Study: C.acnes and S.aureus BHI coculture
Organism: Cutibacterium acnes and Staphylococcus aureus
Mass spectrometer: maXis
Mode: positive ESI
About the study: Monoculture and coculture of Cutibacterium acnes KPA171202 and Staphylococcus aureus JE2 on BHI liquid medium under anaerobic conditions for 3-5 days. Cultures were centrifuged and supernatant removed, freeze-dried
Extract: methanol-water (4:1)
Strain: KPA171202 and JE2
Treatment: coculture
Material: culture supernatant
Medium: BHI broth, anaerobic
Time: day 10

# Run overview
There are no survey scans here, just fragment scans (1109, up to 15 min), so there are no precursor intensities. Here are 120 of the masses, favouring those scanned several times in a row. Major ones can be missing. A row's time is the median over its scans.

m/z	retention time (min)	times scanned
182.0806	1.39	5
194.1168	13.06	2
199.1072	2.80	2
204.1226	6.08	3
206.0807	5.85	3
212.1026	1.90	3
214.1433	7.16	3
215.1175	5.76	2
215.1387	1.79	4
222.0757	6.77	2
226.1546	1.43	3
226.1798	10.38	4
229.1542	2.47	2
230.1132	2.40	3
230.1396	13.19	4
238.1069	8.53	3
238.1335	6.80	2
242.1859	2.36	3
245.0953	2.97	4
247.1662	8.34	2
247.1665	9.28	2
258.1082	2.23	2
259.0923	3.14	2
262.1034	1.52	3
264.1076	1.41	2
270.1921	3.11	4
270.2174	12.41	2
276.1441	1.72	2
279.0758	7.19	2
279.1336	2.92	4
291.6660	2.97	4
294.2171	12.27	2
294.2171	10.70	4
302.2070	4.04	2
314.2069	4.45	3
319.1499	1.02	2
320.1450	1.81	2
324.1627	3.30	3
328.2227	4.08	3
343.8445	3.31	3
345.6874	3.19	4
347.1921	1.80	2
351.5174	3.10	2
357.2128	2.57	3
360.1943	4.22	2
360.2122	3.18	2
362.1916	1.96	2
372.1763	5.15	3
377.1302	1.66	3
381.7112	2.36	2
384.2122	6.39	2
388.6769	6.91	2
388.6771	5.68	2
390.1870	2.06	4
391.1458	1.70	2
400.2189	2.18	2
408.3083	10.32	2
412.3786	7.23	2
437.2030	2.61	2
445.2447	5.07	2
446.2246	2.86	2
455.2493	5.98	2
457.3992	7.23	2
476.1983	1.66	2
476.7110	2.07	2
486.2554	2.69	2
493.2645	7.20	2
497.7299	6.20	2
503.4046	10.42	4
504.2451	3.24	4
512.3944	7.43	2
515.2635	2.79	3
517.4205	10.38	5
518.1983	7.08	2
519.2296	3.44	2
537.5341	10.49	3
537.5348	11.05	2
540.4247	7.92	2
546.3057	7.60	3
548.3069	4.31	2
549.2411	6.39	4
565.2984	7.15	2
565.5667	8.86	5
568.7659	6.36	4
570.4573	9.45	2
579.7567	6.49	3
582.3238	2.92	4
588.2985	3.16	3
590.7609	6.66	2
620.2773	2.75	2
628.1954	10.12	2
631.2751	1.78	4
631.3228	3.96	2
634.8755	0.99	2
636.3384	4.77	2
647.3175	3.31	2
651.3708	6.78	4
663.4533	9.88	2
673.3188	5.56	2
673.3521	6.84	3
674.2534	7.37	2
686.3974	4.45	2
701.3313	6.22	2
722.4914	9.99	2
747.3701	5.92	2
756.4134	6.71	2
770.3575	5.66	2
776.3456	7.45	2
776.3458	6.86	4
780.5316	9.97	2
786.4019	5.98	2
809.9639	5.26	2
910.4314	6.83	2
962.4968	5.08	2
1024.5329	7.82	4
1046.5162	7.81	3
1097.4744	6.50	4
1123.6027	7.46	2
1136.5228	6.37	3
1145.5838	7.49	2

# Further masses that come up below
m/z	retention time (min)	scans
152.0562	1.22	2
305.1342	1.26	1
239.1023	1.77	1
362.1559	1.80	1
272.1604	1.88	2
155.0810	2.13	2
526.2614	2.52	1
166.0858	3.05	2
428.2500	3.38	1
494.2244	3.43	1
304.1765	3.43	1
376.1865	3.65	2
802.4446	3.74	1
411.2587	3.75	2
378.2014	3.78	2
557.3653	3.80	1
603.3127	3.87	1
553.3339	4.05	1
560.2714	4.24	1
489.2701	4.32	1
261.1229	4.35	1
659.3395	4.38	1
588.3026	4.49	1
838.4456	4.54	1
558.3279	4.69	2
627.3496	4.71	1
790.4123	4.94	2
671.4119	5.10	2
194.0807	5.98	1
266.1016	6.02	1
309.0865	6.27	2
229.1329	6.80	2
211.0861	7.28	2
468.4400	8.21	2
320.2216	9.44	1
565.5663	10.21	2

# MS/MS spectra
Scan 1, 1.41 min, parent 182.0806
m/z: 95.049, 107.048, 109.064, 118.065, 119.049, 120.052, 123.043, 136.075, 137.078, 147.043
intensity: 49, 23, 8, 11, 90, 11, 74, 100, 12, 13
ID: C9H11NO3, [M+H]+: Tyrosine or an isomer (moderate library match). NC(Cc1ccc(O)cc1)C(=O)O.
Peak formulas, by exact mass:
95.049 C6H7O+ (C3H5NO2 lost)
107.048 C7H7O+ (C2H5NO2 lost)
109.064 C7H9O+ (C2H3NO2 lost)
119.049 C8H7O+ (CH5NO2 lost)
123.043 C7H7O2+ (C2H5NO lost)
136.075 C8H10NO+ (CH2O2 lost)
147.043 C9H7O2+ (H2O + NH3 lost)

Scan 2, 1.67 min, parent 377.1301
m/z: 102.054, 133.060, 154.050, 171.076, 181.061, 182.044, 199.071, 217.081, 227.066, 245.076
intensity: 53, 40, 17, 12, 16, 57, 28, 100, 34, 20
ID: [M+H]+ of C13H20N4O9; a weak lead is Asp-Glu-Asn, NC(=O)CC(NC(=O)C(CCC(=O)O)NC(=O)C(N)CC(=O)O)C(=O)O or something close to it.
Peak formulas, by exact mass:
102.054 C4H8NO2+
133.060 C4H9N2O3+
154.050 C7H8NO3+
171.076 C7H11N2O3+
181.061 C8H9N2O3+
182.044 C8H8NO4+
199.071 C8H11N2O4+
217.081 C8H13N2O5+
227.066 C9H11N2O5+
245.076 C9H13N2O6+

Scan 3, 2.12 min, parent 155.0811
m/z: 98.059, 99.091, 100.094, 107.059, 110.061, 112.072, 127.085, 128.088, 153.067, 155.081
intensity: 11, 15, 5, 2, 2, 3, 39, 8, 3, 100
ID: Likely Cyclo-prolylglycine, O=C1NCC(=O)N2CCCC12 or a close isomer (C7H10N2O2, [M+H]+). Class: Carboxylic acids and derivatives.
Peak formulas, by exact mass:
98.059 C5H8NO+ (C2H3NO lost)
99.091 C5H11N2+ (C2O2 lost)
107.059 C6H7N2+ (CH4O2 lost)
127.085 C6H11N2O+ (CO lost)
155.081 C7H11N2O2+ (precursor)

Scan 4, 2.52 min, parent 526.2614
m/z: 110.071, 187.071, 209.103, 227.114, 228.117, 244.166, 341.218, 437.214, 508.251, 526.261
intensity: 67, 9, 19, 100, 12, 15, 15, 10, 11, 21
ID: [M+H]+ of C22H35N7O8; a weak lead is CC(C)CC(NC(=O)CNC(=O)C(N)CCC(=O)O)C(=O)NC(Cc1cnc[nH]1)C(=O)NC(C)C(=O)O or something close to it. Class: Polypeptides.
Peak formulas, by exact mass:
110.071 C5H8N3+
209.103 C9H13N4O2+
341.218 C16H29N4O4+
508.251 C22H34N7O7+ (H2O lost)
526.261 C22H36N7O8+ (precursor)
Structure candidates for C22H35N7O8 [M+H]+, most likely first:
CC(C)CC(NC(=O)CNC(=O)C(N)CCC(=O)O)C(=O)NC(Cc1cnc[nH]1)C(=O)NC(C)C(=O)O 0.24
CCC(C)C(NC(=O)CNC(=O)C(N)CCC(=O)O)C(=O)NC(Cc1cnc[nH]1)C(=O)NC(C)C(=O)O (in silico) 0.03
something else 0.73

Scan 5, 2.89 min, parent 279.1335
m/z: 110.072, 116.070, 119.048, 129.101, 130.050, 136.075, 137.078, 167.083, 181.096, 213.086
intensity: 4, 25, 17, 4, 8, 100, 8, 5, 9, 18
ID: Tentative: tyrosyl-proline (C14H18N2O4, [M+H]+), NC(Cc1ccc(O)cc1)C(=O)N1CCCC1C(=O)O, or a close isomer.
Peak formulas, by exact mass:
116.070 C5H10NO2+
119.048 C8H7O+
136.075 C8H10NO+

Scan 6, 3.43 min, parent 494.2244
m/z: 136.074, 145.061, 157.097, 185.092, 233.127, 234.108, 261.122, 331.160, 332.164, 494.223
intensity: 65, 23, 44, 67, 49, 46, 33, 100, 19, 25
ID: [M+H]+ of C22H31N5O8; a weak lead is CC(NC(=O)CNC(=O)C(CO)NC(=O)C1CCCN1C(=O)C(N)Cc1ccc(O)cc1)C(=O)O or something close to it.
Peak formulas, by exact mass:
136.074 C8H10NO+
145.061 C5H9N2O3+
157.097 C7H13N2O2+
185.092 C8H13N2O3+
233.127 C13H17N2O2+
234.108 C8H16N3O5+
261.122 C14H17N2O3+
331.160 C13H23N4O6+
494.223 C22H32N5O8+ (precursor)

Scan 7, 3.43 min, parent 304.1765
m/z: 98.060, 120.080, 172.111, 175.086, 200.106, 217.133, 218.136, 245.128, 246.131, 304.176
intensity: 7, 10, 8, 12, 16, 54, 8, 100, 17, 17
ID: Likely N=C(N)NCCCC1NC(=O)C(Cc2ccccc2)NC1=O or a close isomer (C15H21N5O2, [M+H]+). Class: Carboxylic acids and derivatives.
Peak formulas, by exact mass:
98.060 C5H8NO+
120.080 C8H10N+
172.111 C12H14N+
175.086 C10H11N2O+
200.106 C13H14NO+
217.133 C13H17N2O+ (C2H5N3O lost)
245.128 C14H17N2O2+ (CH5N3 lost)
304.176 C15H22N5O2+ (precursor)

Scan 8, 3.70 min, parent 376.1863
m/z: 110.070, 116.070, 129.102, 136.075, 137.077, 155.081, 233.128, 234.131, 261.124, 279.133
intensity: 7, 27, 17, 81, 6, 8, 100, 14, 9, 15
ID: [M+H]+ of C19H25N3O5; a weak lead is Pro-Tyr-Pro, O=C(NC(Cc1ccc(O)cc1)C(=O)N1CCCC1C(=O)O)C1CCCN1 or something close to it.
Peak formulas, by exact mass:
110.070 C5H8N3+
116.070 C5H10NO2+
129.102 C6H13N2O+
136.075 C8H10NO+
155.081 C7H11N2O2+
233.128 C13H17N2O2+
279.133 C14H19N2O4+ (C5H7NO lost)

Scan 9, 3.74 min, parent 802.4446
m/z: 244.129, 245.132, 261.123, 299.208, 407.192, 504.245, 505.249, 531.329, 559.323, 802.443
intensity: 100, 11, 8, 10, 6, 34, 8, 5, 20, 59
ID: [M+H]+ of C38H59N9O10; a weak lead is CC(NC(=O)C(N)CCCCN)C(=O)NC(C(=O)N1CCCC1C(=O)NC(Cc1ccc(O)cc1)C(=O)N1CCCC1C(=O)NC(CCC(N)=O)C(=O)O)C(C)C or something close to it. Class: Carboxylic acids and derivatives.
Peak formulas, by exact mass:
261.123 C14H17N2O3+
802.443 C38H60N9O10+ (precursor)

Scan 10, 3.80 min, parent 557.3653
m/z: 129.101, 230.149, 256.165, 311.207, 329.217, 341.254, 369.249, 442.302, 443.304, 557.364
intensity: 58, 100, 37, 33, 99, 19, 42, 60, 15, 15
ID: [M+H]+ of C26H48N6O7; a weak lead is CCC(C)C(NC(=O)C(NC(=O)C(CCCCN)NC(=O)C(N)C(C)O)C(C)C)C(=O)N1CCCC1C(=O)O or something close to it.
Peak formulas, by exact mass:
129.101 C6H13N2O+
230.149 C10H20N3O3+
256.165 C12H22N3O3+
311.207 C15H27N4O3+
329.217 C15H29N4O4+
341.254 C17H33N4O3+
557.364 C26H49N6O7+ (precursor)
Structure candidates for C26H48N6O7 [M+H]+, most likely first:
CCC(C)C(NC(=O)C(NC(=O)C(CCCCN)NC(=O)C(N)C(C)O)C(C)C)C(=O)N1CCCC1C(=O)O 0.37
something else 0.63

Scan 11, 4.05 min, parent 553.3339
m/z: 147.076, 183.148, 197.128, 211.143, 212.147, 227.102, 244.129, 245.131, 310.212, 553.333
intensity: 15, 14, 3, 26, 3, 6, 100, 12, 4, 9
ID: [M+H]+ of C26H44N6O7; a weak lead is CC(C)CC(N)C(=O)N1CCCC1C(=O)NC(C(=O)N1CCCC1C(=O)NC(CCC(N)=O)C(=O)O)C(C)C or something close to it.
Peak formulas, by exact mass:
147.076 C5H11N2O3+
183.148 C10H19N2O+
211.143 C11H19N2O2+
244.129 C10H18N3O4+
553.333 C26H45N6O7+ (precursor)

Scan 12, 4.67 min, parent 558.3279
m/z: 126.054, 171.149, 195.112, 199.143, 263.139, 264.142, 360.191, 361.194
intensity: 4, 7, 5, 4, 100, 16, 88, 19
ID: Likely CC(C)C(N)C(=O)NC(C(=O)N1CCCC1C(=O)N1CCCC1C(=O)NC(Cc1ccccc1)C(=O)O)C(C)C or a close isomer (C29H43N5O6, [M+H]+). Class: Polypeptides.
Peak formulas, by exact mass:
171.149 C9H19N2O+
195.112 C10H15N2O2+
199.143 C10H19N2O2+
263.139 C14H19N2O3+

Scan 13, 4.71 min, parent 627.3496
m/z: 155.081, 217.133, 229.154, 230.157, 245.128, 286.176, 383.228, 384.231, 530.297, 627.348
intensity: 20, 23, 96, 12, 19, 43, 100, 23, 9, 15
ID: Likely Isoleucine, L-prolyl-phenylalanyl-prolylglycyl-prolyl-, CCC(C)C(NC(=O)C1CCCN1C(=O)CNC(=O)C1CCCN1C(=O)C(Cc1ccccc1)NC(=O)C1CCCN1)C(=O)O or a close isomer (C32H46N6O7, [M+H]+).
Peak formulas, by exact mass:
155.081 C7H11N2O2+
217.133 C13H17N2O+
229.154 C11H21N2O3+
245.128 C14H17N2O2+
286.176 C13H24N3O4+
383.228 C18H31N4O5+
627.348 C32H47N6O7+ (precursor)

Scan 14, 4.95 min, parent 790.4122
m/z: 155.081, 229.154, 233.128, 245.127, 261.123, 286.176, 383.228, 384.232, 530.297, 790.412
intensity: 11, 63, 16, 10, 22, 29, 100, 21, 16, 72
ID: Likely CCC(C)C(NC(=O)C1CCCN1C(=O)CNC(=O)C1CCCN1C(=O)C(Cc1ccccc1)NC(=O)C1CCCN1C(=O)C(N)Cc1ccc(O)cc1)C(=O)O or a close isomer (C41H55N7O9, [M+H]+).
Peak formulas, by exact mass:
155.081 C7H11N2O2+
229.154 C11H21N2O3+
233.128 C13H17N2O2+
245.127 C14H17N2O2+
261.123 C14H17N2O3+
383.228 C18H31N4O5+
790.412 C41H56N7O9+ (precursor)

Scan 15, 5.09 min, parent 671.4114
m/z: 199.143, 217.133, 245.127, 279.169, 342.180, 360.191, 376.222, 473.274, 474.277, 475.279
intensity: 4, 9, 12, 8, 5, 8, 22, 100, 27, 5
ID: [M+H]+ of C35H54N6O7; a weak lead is CC(C)CC(NC(=O)C(Cc1ccccc1)NC(=O)C1CCCN1C(=O)C1CCCN1C(=O)C(NC(=O)C(N)C(C)C)C(C)C)C(=O)O or something close to it. Class: Polypeptides.
Peak formulas, by exact mass:
199.143 C10H19N2O2+
217.133 C13H17N2O+
245.127 C14H17N2O2+
279.169 C15H23N2O3+
342.180 C19H24N3O3+
360.191 C19H26N3O4+
376.222 C20H30N3O4+
473.274 C25H37N4O5+

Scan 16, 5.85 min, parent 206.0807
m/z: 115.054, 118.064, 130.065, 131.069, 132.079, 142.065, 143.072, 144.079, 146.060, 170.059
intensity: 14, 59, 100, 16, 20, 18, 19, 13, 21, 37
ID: Indolelactic acid, C11H11NO3, [M+H]+, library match (level 2). SMILES O=C(O)C(O)Cc1c[nH]c2ccccc12. (Organoheterocyclic compounds / Indoles and derivatives).
Peak formulas, by exact mass:
115.054 C9H7+ (C2H5NO3 lost)
118.064 C8H8N+ (C3H4O3 lost)
130.065 C9H8N+ indolylmethyl (quinolinium)
132.079 C9H10N+ (C2H2O3 lost)
142.065 C10H8N+ (CH2O2 + H2O lost)
143.072 C10H9N+•
144.079 C10H10N+ (CH2O3 lost)
146.060 C9H8NO+ (C2H4O2 lost)
170.059 C11H8NO+ (2 H2O lost)

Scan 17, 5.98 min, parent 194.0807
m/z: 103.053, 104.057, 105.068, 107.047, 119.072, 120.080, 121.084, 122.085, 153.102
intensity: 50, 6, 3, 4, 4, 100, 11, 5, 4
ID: Tentatively N-Formyl-phenylalanine, O=CNC(Cc1ccccc1)C(=O)O (C10H11NO3, [M+H]+). This scan alone may not settle the call.
Peak formulas, by exact mass:
103.053 C8H7+ (C2H5NO3 lost)
120.080 C8H10N+ (C2H2O3 lost)
Structure candidates for C10H11NO3 [M+H]+, most likely first:
N-Formyl-phenylalanine, O=CNC(Cc1ccccc1)C(=O)O 0.69
something else 0.31

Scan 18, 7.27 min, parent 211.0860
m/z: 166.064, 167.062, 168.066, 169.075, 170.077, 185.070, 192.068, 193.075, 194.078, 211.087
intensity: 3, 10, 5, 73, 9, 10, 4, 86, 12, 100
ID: C13H10N2O, seen as [M+H]+. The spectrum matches 1-acetyl beta carboline, CC(=O)c1nccc2c1[nH]c1ccccc12 (MSI level 2).
Peak formulas, by exact mass:
166.064 C12H8N+ (CH3NO lost)
169.075 C11H9N2+ (C2H2O lost)
185.070 C11H9N2O+ (C2H2 lost)
193.075 C13H9N2+ (H2O lost)
211.087 C13H11N2O+ (precursor)

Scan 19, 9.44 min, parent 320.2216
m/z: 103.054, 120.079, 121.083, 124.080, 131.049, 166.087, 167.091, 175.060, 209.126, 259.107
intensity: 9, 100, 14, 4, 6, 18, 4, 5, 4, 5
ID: Likely Phe-C10:0, CCCCCCCCCC(=O)NC(Cc1ccccc1)C(=O)O or a close isomer (C19H29NO3, [M+H]+). Class: Carboxylic acids and derivatives. This scan alone may not settle the call.
Peak formulas, by exact mass:
103.054 C8H7+
120.079 C8H10N+
131.049 C9H7O+
Structure candidates for C19H29NO3 [M+H]+, most likely first:
Phe-C10:0, CCCCCCCCCC(=O)NC(Cc1ccccc1)C(=O)O 0.36
2-(3,7-dimethyloctanoylamino)-3-phenylpropanoic acid, CC(C)CCCC(C)CC(=O)NC(Cc1ccccc1)C(=O)O 0.06
something else 0.58

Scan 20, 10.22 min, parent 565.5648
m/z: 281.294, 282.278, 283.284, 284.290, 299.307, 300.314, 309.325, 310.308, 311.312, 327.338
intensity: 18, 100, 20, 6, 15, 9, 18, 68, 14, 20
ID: Likely N-[2-(hexadecanoylamino)ethyl]octadecanamide, CCCCCCCCCCCCCCCCCC(=O)NCCNC(=O)CCCCCCCCCCCCCCC or a close isomer (C36H72N2O2, [M+H]+). Class: Fatty Acyls. This scan alone may not settle the call.
Peak formulas, by exact mass:
281.294 C18H37N2+
282.278 C18H36NO+
309.325 C20H41N2+
310.308 C20H40NO+

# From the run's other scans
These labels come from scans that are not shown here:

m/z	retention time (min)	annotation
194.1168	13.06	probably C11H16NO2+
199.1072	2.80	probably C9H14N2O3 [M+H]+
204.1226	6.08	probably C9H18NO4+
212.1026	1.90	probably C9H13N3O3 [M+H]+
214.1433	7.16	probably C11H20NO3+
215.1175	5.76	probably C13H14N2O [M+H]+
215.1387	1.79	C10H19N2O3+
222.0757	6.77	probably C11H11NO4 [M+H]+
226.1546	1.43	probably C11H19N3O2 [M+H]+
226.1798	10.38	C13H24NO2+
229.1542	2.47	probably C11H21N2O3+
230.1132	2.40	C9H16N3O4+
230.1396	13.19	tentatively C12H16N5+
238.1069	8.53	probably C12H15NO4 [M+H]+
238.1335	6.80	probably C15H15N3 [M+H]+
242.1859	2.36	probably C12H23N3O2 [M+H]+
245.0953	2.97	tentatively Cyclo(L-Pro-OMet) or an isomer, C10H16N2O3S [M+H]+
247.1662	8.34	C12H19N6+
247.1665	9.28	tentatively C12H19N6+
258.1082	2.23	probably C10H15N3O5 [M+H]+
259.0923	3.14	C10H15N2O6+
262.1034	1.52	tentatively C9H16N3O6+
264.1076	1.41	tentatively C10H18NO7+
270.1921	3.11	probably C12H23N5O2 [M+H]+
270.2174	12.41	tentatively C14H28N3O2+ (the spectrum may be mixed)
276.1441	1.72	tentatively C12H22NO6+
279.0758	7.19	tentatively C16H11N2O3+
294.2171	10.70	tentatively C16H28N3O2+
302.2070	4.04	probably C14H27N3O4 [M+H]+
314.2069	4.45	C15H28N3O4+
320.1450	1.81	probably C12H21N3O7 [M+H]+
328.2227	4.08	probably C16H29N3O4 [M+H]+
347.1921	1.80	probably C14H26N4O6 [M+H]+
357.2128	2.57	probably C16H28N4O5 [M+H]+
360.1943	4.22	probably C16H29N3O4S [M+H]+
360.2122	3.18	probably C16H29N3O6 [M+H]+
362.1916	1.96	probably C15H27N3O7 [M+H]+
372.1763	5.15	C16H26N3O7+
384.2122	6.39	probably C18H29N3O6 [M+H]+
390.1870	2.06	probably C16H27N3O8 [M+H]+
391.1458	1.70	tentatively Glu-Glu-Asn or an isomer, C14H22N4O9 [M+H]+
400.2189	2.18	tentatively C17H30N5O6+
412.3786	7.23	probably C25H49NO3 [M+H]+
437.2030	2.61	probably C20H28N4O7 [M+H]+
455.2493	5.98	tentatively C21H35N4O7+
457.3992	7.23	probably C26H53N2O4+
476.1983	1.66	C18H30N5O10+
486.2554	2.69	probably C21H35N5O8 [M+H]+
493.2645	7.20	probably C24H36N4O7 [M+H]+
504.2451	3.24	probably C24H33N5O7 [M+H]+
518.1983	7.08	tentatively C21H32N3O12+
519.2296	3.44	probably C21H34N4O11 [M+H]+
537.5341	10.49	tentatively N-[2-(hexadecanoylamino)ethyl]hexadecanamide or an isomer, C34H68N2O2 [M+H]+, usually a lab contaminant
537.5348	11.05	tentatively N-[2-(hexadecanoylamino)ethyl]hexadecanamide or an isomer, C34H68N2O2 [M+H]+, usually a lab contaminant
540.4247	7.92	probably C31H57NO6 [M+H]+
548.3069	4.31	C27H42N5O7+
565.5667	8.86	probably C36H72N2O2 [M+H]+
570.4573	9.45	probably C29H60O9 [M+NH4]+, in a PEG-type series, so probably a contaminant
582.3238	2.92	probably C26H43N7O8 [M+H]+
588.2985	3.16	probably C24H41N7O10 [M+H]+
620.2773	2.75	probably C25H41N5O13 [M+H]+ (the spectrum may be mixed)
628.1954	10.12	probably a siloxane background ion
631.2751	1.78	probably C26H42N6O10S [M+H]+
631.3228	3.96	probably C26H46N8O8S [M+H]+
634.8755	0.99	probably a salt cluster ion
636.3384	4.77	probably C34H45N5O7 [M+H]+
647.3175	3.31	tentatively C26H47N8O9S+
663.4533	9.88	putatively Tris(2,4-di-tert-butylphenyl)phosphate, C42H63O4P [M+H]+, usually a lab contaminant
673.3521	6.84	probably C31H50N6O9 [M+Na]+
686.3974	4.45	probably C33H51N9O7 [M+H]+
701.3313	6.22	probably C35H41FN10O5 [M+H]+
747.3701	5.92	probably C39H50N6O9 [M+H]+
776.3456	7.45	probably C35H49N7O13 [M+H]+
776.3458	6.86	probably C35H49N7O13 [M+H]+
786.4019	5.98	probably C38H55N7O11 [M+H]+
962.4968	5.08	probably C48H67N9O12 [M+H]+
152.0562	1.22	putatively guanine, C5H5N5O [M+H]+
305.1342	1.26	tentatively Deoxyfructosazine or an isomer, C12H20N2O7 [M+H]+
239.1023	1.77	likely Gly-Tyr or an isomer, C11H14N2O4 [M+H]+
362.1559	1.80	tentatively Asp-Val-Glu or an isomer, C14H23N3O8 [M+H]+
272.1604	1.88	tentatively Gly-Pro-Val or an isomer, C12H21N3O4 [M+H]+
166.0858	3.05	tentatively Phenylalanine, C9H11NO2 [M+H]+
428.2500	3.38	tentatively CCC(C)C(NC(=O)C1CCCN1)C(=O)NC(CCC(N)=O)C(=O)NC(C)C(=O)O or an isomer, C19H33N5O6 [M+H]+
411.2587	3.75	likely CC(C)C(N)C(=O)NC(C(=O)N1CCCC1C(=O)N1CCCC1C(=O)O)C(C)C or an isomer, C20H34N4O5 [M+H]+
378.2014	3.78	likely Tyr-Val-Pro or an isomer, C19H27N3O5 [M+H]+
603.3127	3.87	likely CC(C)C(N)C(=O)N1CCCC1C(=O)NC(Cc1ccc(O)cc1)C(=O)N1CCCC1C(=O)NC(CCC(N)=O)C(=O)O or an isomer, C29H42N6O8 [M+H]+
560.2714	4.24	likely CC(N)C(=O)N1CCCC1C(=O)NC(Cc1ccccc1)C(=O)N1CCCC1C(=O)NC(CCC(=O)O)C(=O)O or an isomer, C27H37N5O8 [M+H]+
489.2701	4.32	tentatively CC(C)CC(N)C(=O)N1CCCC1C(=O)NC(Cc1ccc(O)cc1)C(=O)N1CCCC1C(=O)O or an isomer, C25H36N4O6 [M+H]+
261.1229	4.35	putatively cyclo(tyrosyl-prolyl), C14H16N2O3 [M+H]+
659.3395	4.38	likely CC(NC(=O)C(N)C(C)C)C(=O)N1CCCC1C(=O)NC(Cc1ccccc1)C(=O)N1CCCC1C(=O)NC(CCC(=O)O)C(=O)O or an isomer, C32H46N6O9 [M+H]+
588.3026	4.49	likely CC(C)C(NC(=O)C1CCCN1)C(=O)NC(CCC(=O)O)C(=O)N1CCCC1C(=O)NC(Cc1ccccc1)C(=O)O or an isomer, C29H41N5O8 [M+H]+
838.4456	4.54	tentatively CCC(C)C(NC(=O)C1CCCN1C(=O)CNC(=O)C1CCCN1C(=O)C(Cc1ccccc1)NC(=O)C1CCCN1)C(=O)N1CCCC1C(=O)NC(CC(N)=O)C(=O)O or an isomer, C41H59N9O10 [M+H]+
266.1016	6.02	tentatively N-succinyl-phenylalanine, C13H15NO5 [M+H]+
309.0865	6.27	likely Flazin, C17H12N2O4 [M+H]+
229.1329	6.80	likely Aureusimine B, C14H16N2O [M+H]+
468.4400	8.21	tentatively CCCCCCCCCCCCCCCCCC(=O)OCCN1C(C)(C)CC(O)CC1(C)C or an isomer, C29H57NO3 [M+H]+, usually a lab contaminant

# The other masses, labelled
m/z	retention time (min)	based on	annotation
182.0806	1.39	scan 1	tentatively Tyrosine or an isomer, C9H11NO3 [M+H]+
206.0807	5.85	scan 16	putatively Indolelactic acid, C11H11NO3 [M+H]+
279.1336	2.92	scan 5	tentatively tyrosyl-proline or an isomer, C14H18N2O4 [M+H]+
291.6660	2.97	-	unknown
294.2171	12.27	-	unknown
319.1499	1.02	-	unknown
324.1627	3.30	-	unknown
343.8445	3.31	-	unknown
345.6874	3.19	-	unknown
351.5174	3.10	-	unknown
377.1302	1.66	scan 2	tentatively Asp-Glu-Asn or an isomer, C13H20N4O9 [M+H]+
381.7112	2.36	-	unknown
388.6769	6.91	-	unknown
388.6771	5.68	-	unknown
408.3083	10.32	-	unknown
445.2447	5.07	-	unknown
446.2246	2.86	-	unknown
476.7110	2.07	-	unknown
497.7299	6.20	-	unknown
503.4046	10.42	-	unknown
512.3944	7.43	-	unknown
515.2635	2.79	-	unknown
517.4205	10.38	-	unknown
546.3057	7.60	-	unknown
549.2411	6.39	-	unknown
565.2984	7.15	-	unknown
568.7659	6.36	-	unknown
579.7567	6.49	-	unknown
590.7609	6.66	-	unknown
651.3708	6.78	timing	probably [M+H]+ of the molecule that gives 673.3521 (C31H50N6O9)
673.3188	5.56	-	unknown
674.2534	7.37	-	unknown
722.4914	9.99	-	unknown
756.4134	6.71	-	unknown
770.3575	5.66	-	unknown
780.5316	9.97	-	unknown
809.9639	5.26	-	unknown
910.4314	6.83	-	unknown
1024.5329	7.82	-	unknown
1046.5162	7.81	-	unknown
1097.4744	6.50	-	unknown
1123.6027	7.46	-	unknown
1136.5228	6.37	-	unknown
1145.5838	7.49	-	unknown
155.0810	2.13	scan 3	likely Cyclo-prolylglycine or an isomer, C7H10N2O2 [M+H]+
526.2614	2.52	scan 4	tentatively CC(C)CC(NC(=O)CNC(=O)C(N)CCC(=O)O)C(=O)NC(Cc1cnc[nH]1)C(=O)NC(C)C(=O)O or an isomer, C22H35N7O8 [M+H]+
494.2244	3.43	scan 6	tentatively CC(NC(=O)CNC(=O)C(CO)NC(=O)C1CCCN1C(=O)C(N)Cc1ccc(O)cc1)C(=O)O or an isomer, C22H31N5O8 [M+H]+
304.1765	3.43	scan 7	likely N=C(N)NCCCC1NC(=O)C(Cc2ccccc2)NC1=O or an isomer, C15H21N5O2 [M+H]+
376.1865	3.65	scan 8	tentatively Pro-Tyr-Pro or an isomer, C19H25N3O5 [M+H]+
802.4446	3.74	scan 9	tentatively CC(NC(=O)C(N)CCCCN)C(=O)NC(C(=O)N1CCCC1C(=O)NC(Cc1ccc(O)cc1)C(=O)N1CCCC1C(=O)NC(CCC(N)=O)C(=O)O)C(C)C or an isomer, C38H59N9O10 [M+H]+
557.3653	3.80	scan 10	tentatively CCC(C)C(NC(=O)C(NC(=O)C(CCCCN)NC(=O)C(N)C(C)O)C(C)C)C(=O)N1CCCC1C(=O)O or an isomer, C26H48N6O7 [M+H]+
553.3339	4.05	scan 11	tentatively CC(C)CC(N)C(=O)N1CCCC1C(=O)NC(C(=O)N1CCCC1C(=O)NC(CCC(N)=O)C(=O)O)C(C)C or an isomer, C26H44N6O7 [M+H]+
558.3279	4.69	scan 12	likely CC(C)C(N)C(=O)NC(C(=O)N1CCCC1C(=O)N1CCCC1C(=O)NC(Cc1ccccc1)C(=O)O)C(C)C or an isomer, C29H43N5O6 [M+H]+
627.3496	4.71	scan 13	likely Isoleucine, L-prolyl-phenylalanyl-prolylglycyl-prolyl- or an isomer, C32H46N6O7 [M+H]+
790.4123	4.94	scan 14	likely CCC(C)C(NC(=O)C1CCCN1C(=O)CNC(=O)C1CCCN1C(=O)C(Cc1ccccc1)NC(=O)C1CCCN1C(=O)C(N)Cc1ccc(O)cc1)C(=O)O or an isomer, C41H55N7O9 [M+H]+
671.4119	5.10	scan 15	tentatively CC(C)CC(NC(=O)C(Cc1ccccc1)NC(=O)C1CCCN1C(=O)C1CCCN1C(=O)C(NC(=O)C(N)C(C)C)C(C)C)C(=O)O or an isomer, C35H54N6O7 [M+H]+
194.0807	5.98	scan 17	tentatively N-Formyl-phenylalanine, C10H11NO3 [M+H]+
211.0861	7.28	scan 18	putatively 1-acetyl beta carboline, C13H10N2O [M+H]+
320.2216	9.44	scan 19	likely Phe-C10:0 or an isomer, C19H29NO3 [M+H]+
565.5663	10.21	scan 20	likely N-[2-(hexadecanoylamino)ethyl]octadecanamide or an isomer, C36H72N2O2 [M+H]+, usually a lab contaminant

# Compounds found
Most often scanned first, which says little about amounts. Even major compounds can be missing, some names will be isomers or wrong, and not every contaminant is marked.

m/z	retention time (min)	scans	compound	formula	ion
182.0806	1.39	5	tentatively Tyrosine or an isomer	C9H11NO3	[M+H]+
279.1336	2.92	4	tentatively tyrosyl-proline or an isomer	C14H18N2O4	[M+H]+
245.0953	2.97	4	tentatively Cyclo(L-Pro-OMet) or an isomer	C10H16N2O3S	[M+H]+
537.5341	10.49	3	tentatively N-[2-(hexadecanoylamino)ethyl]hexadecanamide or an isomer, usually a lab contaminant	C34H68N2O2	[M+H]+
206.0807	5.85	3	putatively Indolelactic acid	C11H11NO3	[M+H]+
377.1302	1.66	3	tentatively Asp-Glu-Asn or an isomer	C13H20N4O9	[M+H]+
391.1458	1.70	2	tentatively Glu-Glu-Asn or an isomer	C14H22N4O9	[M+H]+
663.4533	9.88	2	putatively Tris(2,4-di-tert-butylphenyl)phosphate, usually a lab contaminant	C42H63O4P	[M+H]+
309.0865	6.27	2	likely Flazin	C17H12N2O4	[M+H]+
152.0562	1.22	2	putatively guanine	C5H5N5O	[M+H]+
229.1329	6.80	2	likely Aureusimine B	C14H16N2O	[M+H]+
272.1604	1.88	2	tentatively Gly-Pro-Val or an isomer	C12H21N3O4	[M+H]+
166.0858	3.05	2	tentatively Phenylalanine	C9H11NO2	[M+H]+
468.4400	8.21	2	tentatively CCCCCCCCCCCCCCCCCC(=O)OCCN1C(C)(C)CC(O)CC1(C)C or an isomer, usually a lab contaminant	C29H57NO3	[M+H]+
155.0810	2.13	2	likely Cyclo-prolylglycine or an isomer	C7H10N2O2	[M+H]+
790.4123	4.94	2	likely CCC(C)C(NC(=O)C1CCCN1C(=O)CNC(=O)C1CCCN1C(=O)C(Cc1ccccc1)NC(=O)C1CCCN1C(=O)C(N)Cc1ccc(O)cc1)C(=O)O or an isomer	C41H55N7O9	[M+H]+
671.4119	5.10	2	tentatively CC(C)CC(NC(=O)C(Cc1ccccc1)NC(=O)C1CCCN1C(=O)C1CCCN1C(=O)C(NC(=O)C(N)C(C)C)C(C)C)C(=O)O or an isomer	C35H54N6O7	[M+H]+
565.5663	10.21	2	likely N-[2-(hexadecanoylamino)ethyl]octadecanamide or an isomer, usually a lab contaminant	C36H72N2O2	[M+H]+
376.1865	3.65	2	tentatively Pro-Tyr-Pro or an isomer	C19H25N3O5	[M+H]+
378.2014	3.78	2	likely Tyr-Val-Pro or an isomer	C19H27N3O5	[M+H]+
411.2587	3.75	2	likely CC(C)C(N)C(=O)NC(C(=O)N1CCCC1C(=O)N1CCCC1C(=O)O)C(C)C or an isomer	C20H34N4O5	[M+H]+
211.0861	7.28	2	putatively 1-acetyl beta carboline	C13H10N2O	[M+H]+
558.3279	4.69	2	likely CC(C)C(N)C(=O)NC(C(=O)N1CCCC1C(=O)N1CCCC1C(=O)NC(Cc1ccccc1)C(=O)O)C(C)C or an isomer	C29H43N5O6	[M+H]+
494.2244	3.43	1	tentatively CC(NC(=O)CNC(=O)C(CO)NC(=O)C1CCCN1C(=O)C(N)Cc1ccc(O)cc1)C(=O)O or an isomer	C22H31N5O8	[M+H]+
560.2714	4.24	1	likely CC(N)C(=O)N1CCCC1C(=O)NC(Cc1ccccc1)C(=O)N1CCCC1C(=O)NC(CCC(=O)O)C(=O)O or an isomer	C27H37N5O8	[M+H]+
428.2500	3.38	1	tentatively CCC(C)C(NC(=O)C1CCCN1)C(=O)NC(CCC(N)=O)C(=O)NC(C)C(=O)O or an isomer	C19H33N5O6	[M+H]+
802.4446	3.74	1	tentatively CC(NC(=O)C(N)CCCCN)C(=O)NC(C(=O)N1CCCC1C(=O)NC(Cc1ccc(O)cc1)C(=O)N1CCCC1C(=O)NC(CCC(N)=O)C(=O)O)C(C)C or an isomer	C38H59N9O10	[M+H]+
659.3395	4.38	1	likely CC(NC(=O)C(N)C(C)C)C(=O)N1CCCC1C(=O)NC(Cc1ccccc1)C(=O)N1CCCC1C(=O)NC(CCC(=O)O)C(=O)O or an isomer	C32H46N6O9	[M+H]+
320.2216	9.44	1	likely Phe-C10:0 or an isomer	C19H29NO3	[M+H]+
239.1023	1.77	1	likely Gly-Tyr or an isomer	C11H14N2O4	[M+H]+
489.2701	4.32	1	tentatively CC(C)CC(N)C(=O)N1CCCC1C(=O)NC(Cc1ccc(O)cc1)C(=O)N1CCCC1C(=O)O or an isomer	C25H36N4O6	[M+H]+
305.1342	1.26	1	tentatively Deoxyfructosazine or an isomer	C12H20N2O7	[M+H]+
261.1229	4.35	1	putatively cyclo(tyrosyl-prolyl)	C14H16N2O3	[M+H]+
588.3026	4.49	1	likely CC(C)C(NC(=O)C1CCCN1)C(=O)NC(CCC(=O)O)C(=O)N1CCCC1C(=O)NC(Cc1ccccc1)C(=O)O or an isomer	C29H41N5O8	[M+H]+
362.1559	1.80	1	tentatively Asp-Val-Glu or an isomer	C14H23N3O8	[M+H]+
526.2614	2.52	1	tentatively CC(C)CC(NC(=O)CNC(=O)C(N)CCC(=O)O)C(=O)NC(Cc1cnc[nH]1)C(=O)NC(C)C(=O)O or an isomer	C22H35N7O8	[M+H]+
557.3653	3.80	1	tentatively CCC(C)C(NC(=O)C(NC(=O)C(CCCCN)NC(=O)C(N)C(C)O)C(C)C)C(=O)N1CCCC1C(=O)O or an isomer	C26H48N6O7	[M+H]+
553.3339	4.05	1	tentatively CC(C)CC(N)C(=O)N1CCCC1C(=O)NC(C(=O)N1CCCC1C(=O)NC(CCC(N)=O)C(=O)O)C(C)C or an isomer	C26H44N6O7	[M+H]+
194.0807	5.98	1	tentatively N-Formyl-phenylalanine	C10H11NO3	[M+H]+
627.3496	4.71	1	likely Isoleucine, L-prolyl-phenylalanyl-prolylglycyl-prolyl- or an isomer	C32H46N6O7	[M+H]+
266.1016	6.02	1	tentatively N-succinyl-phenylalanine	C13H15NO5	[M+H]+
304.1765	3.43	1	likely N=C(N)NCCCC1NC(=O)C(Cc2ccccc2)NC1=O or an isomer	C15H21N5O2	[M+H]+
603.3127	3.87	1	likely CC(C)C(N)C(=O)N1CCCC1C(=O)NC(Cc1ccc(O)cc1)C(=O)N1CCCC1C(=O)NC(CCC(N)=O)C(=O)O or an isomer	C29H42N6O8	[M+H]+
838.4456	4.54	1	tentatively CCC(C)C(NC(=O)C1CCCN1C(=O)CNC(=O)C1CCCN1C(=O)C(Cc1ccccc1)NC(=O)C1CCCN1)C(=O)N1CCCC1C(=O)NC(CC(N)=O)C(=O)O or an isomer	C41H59N9O10	[M+H]+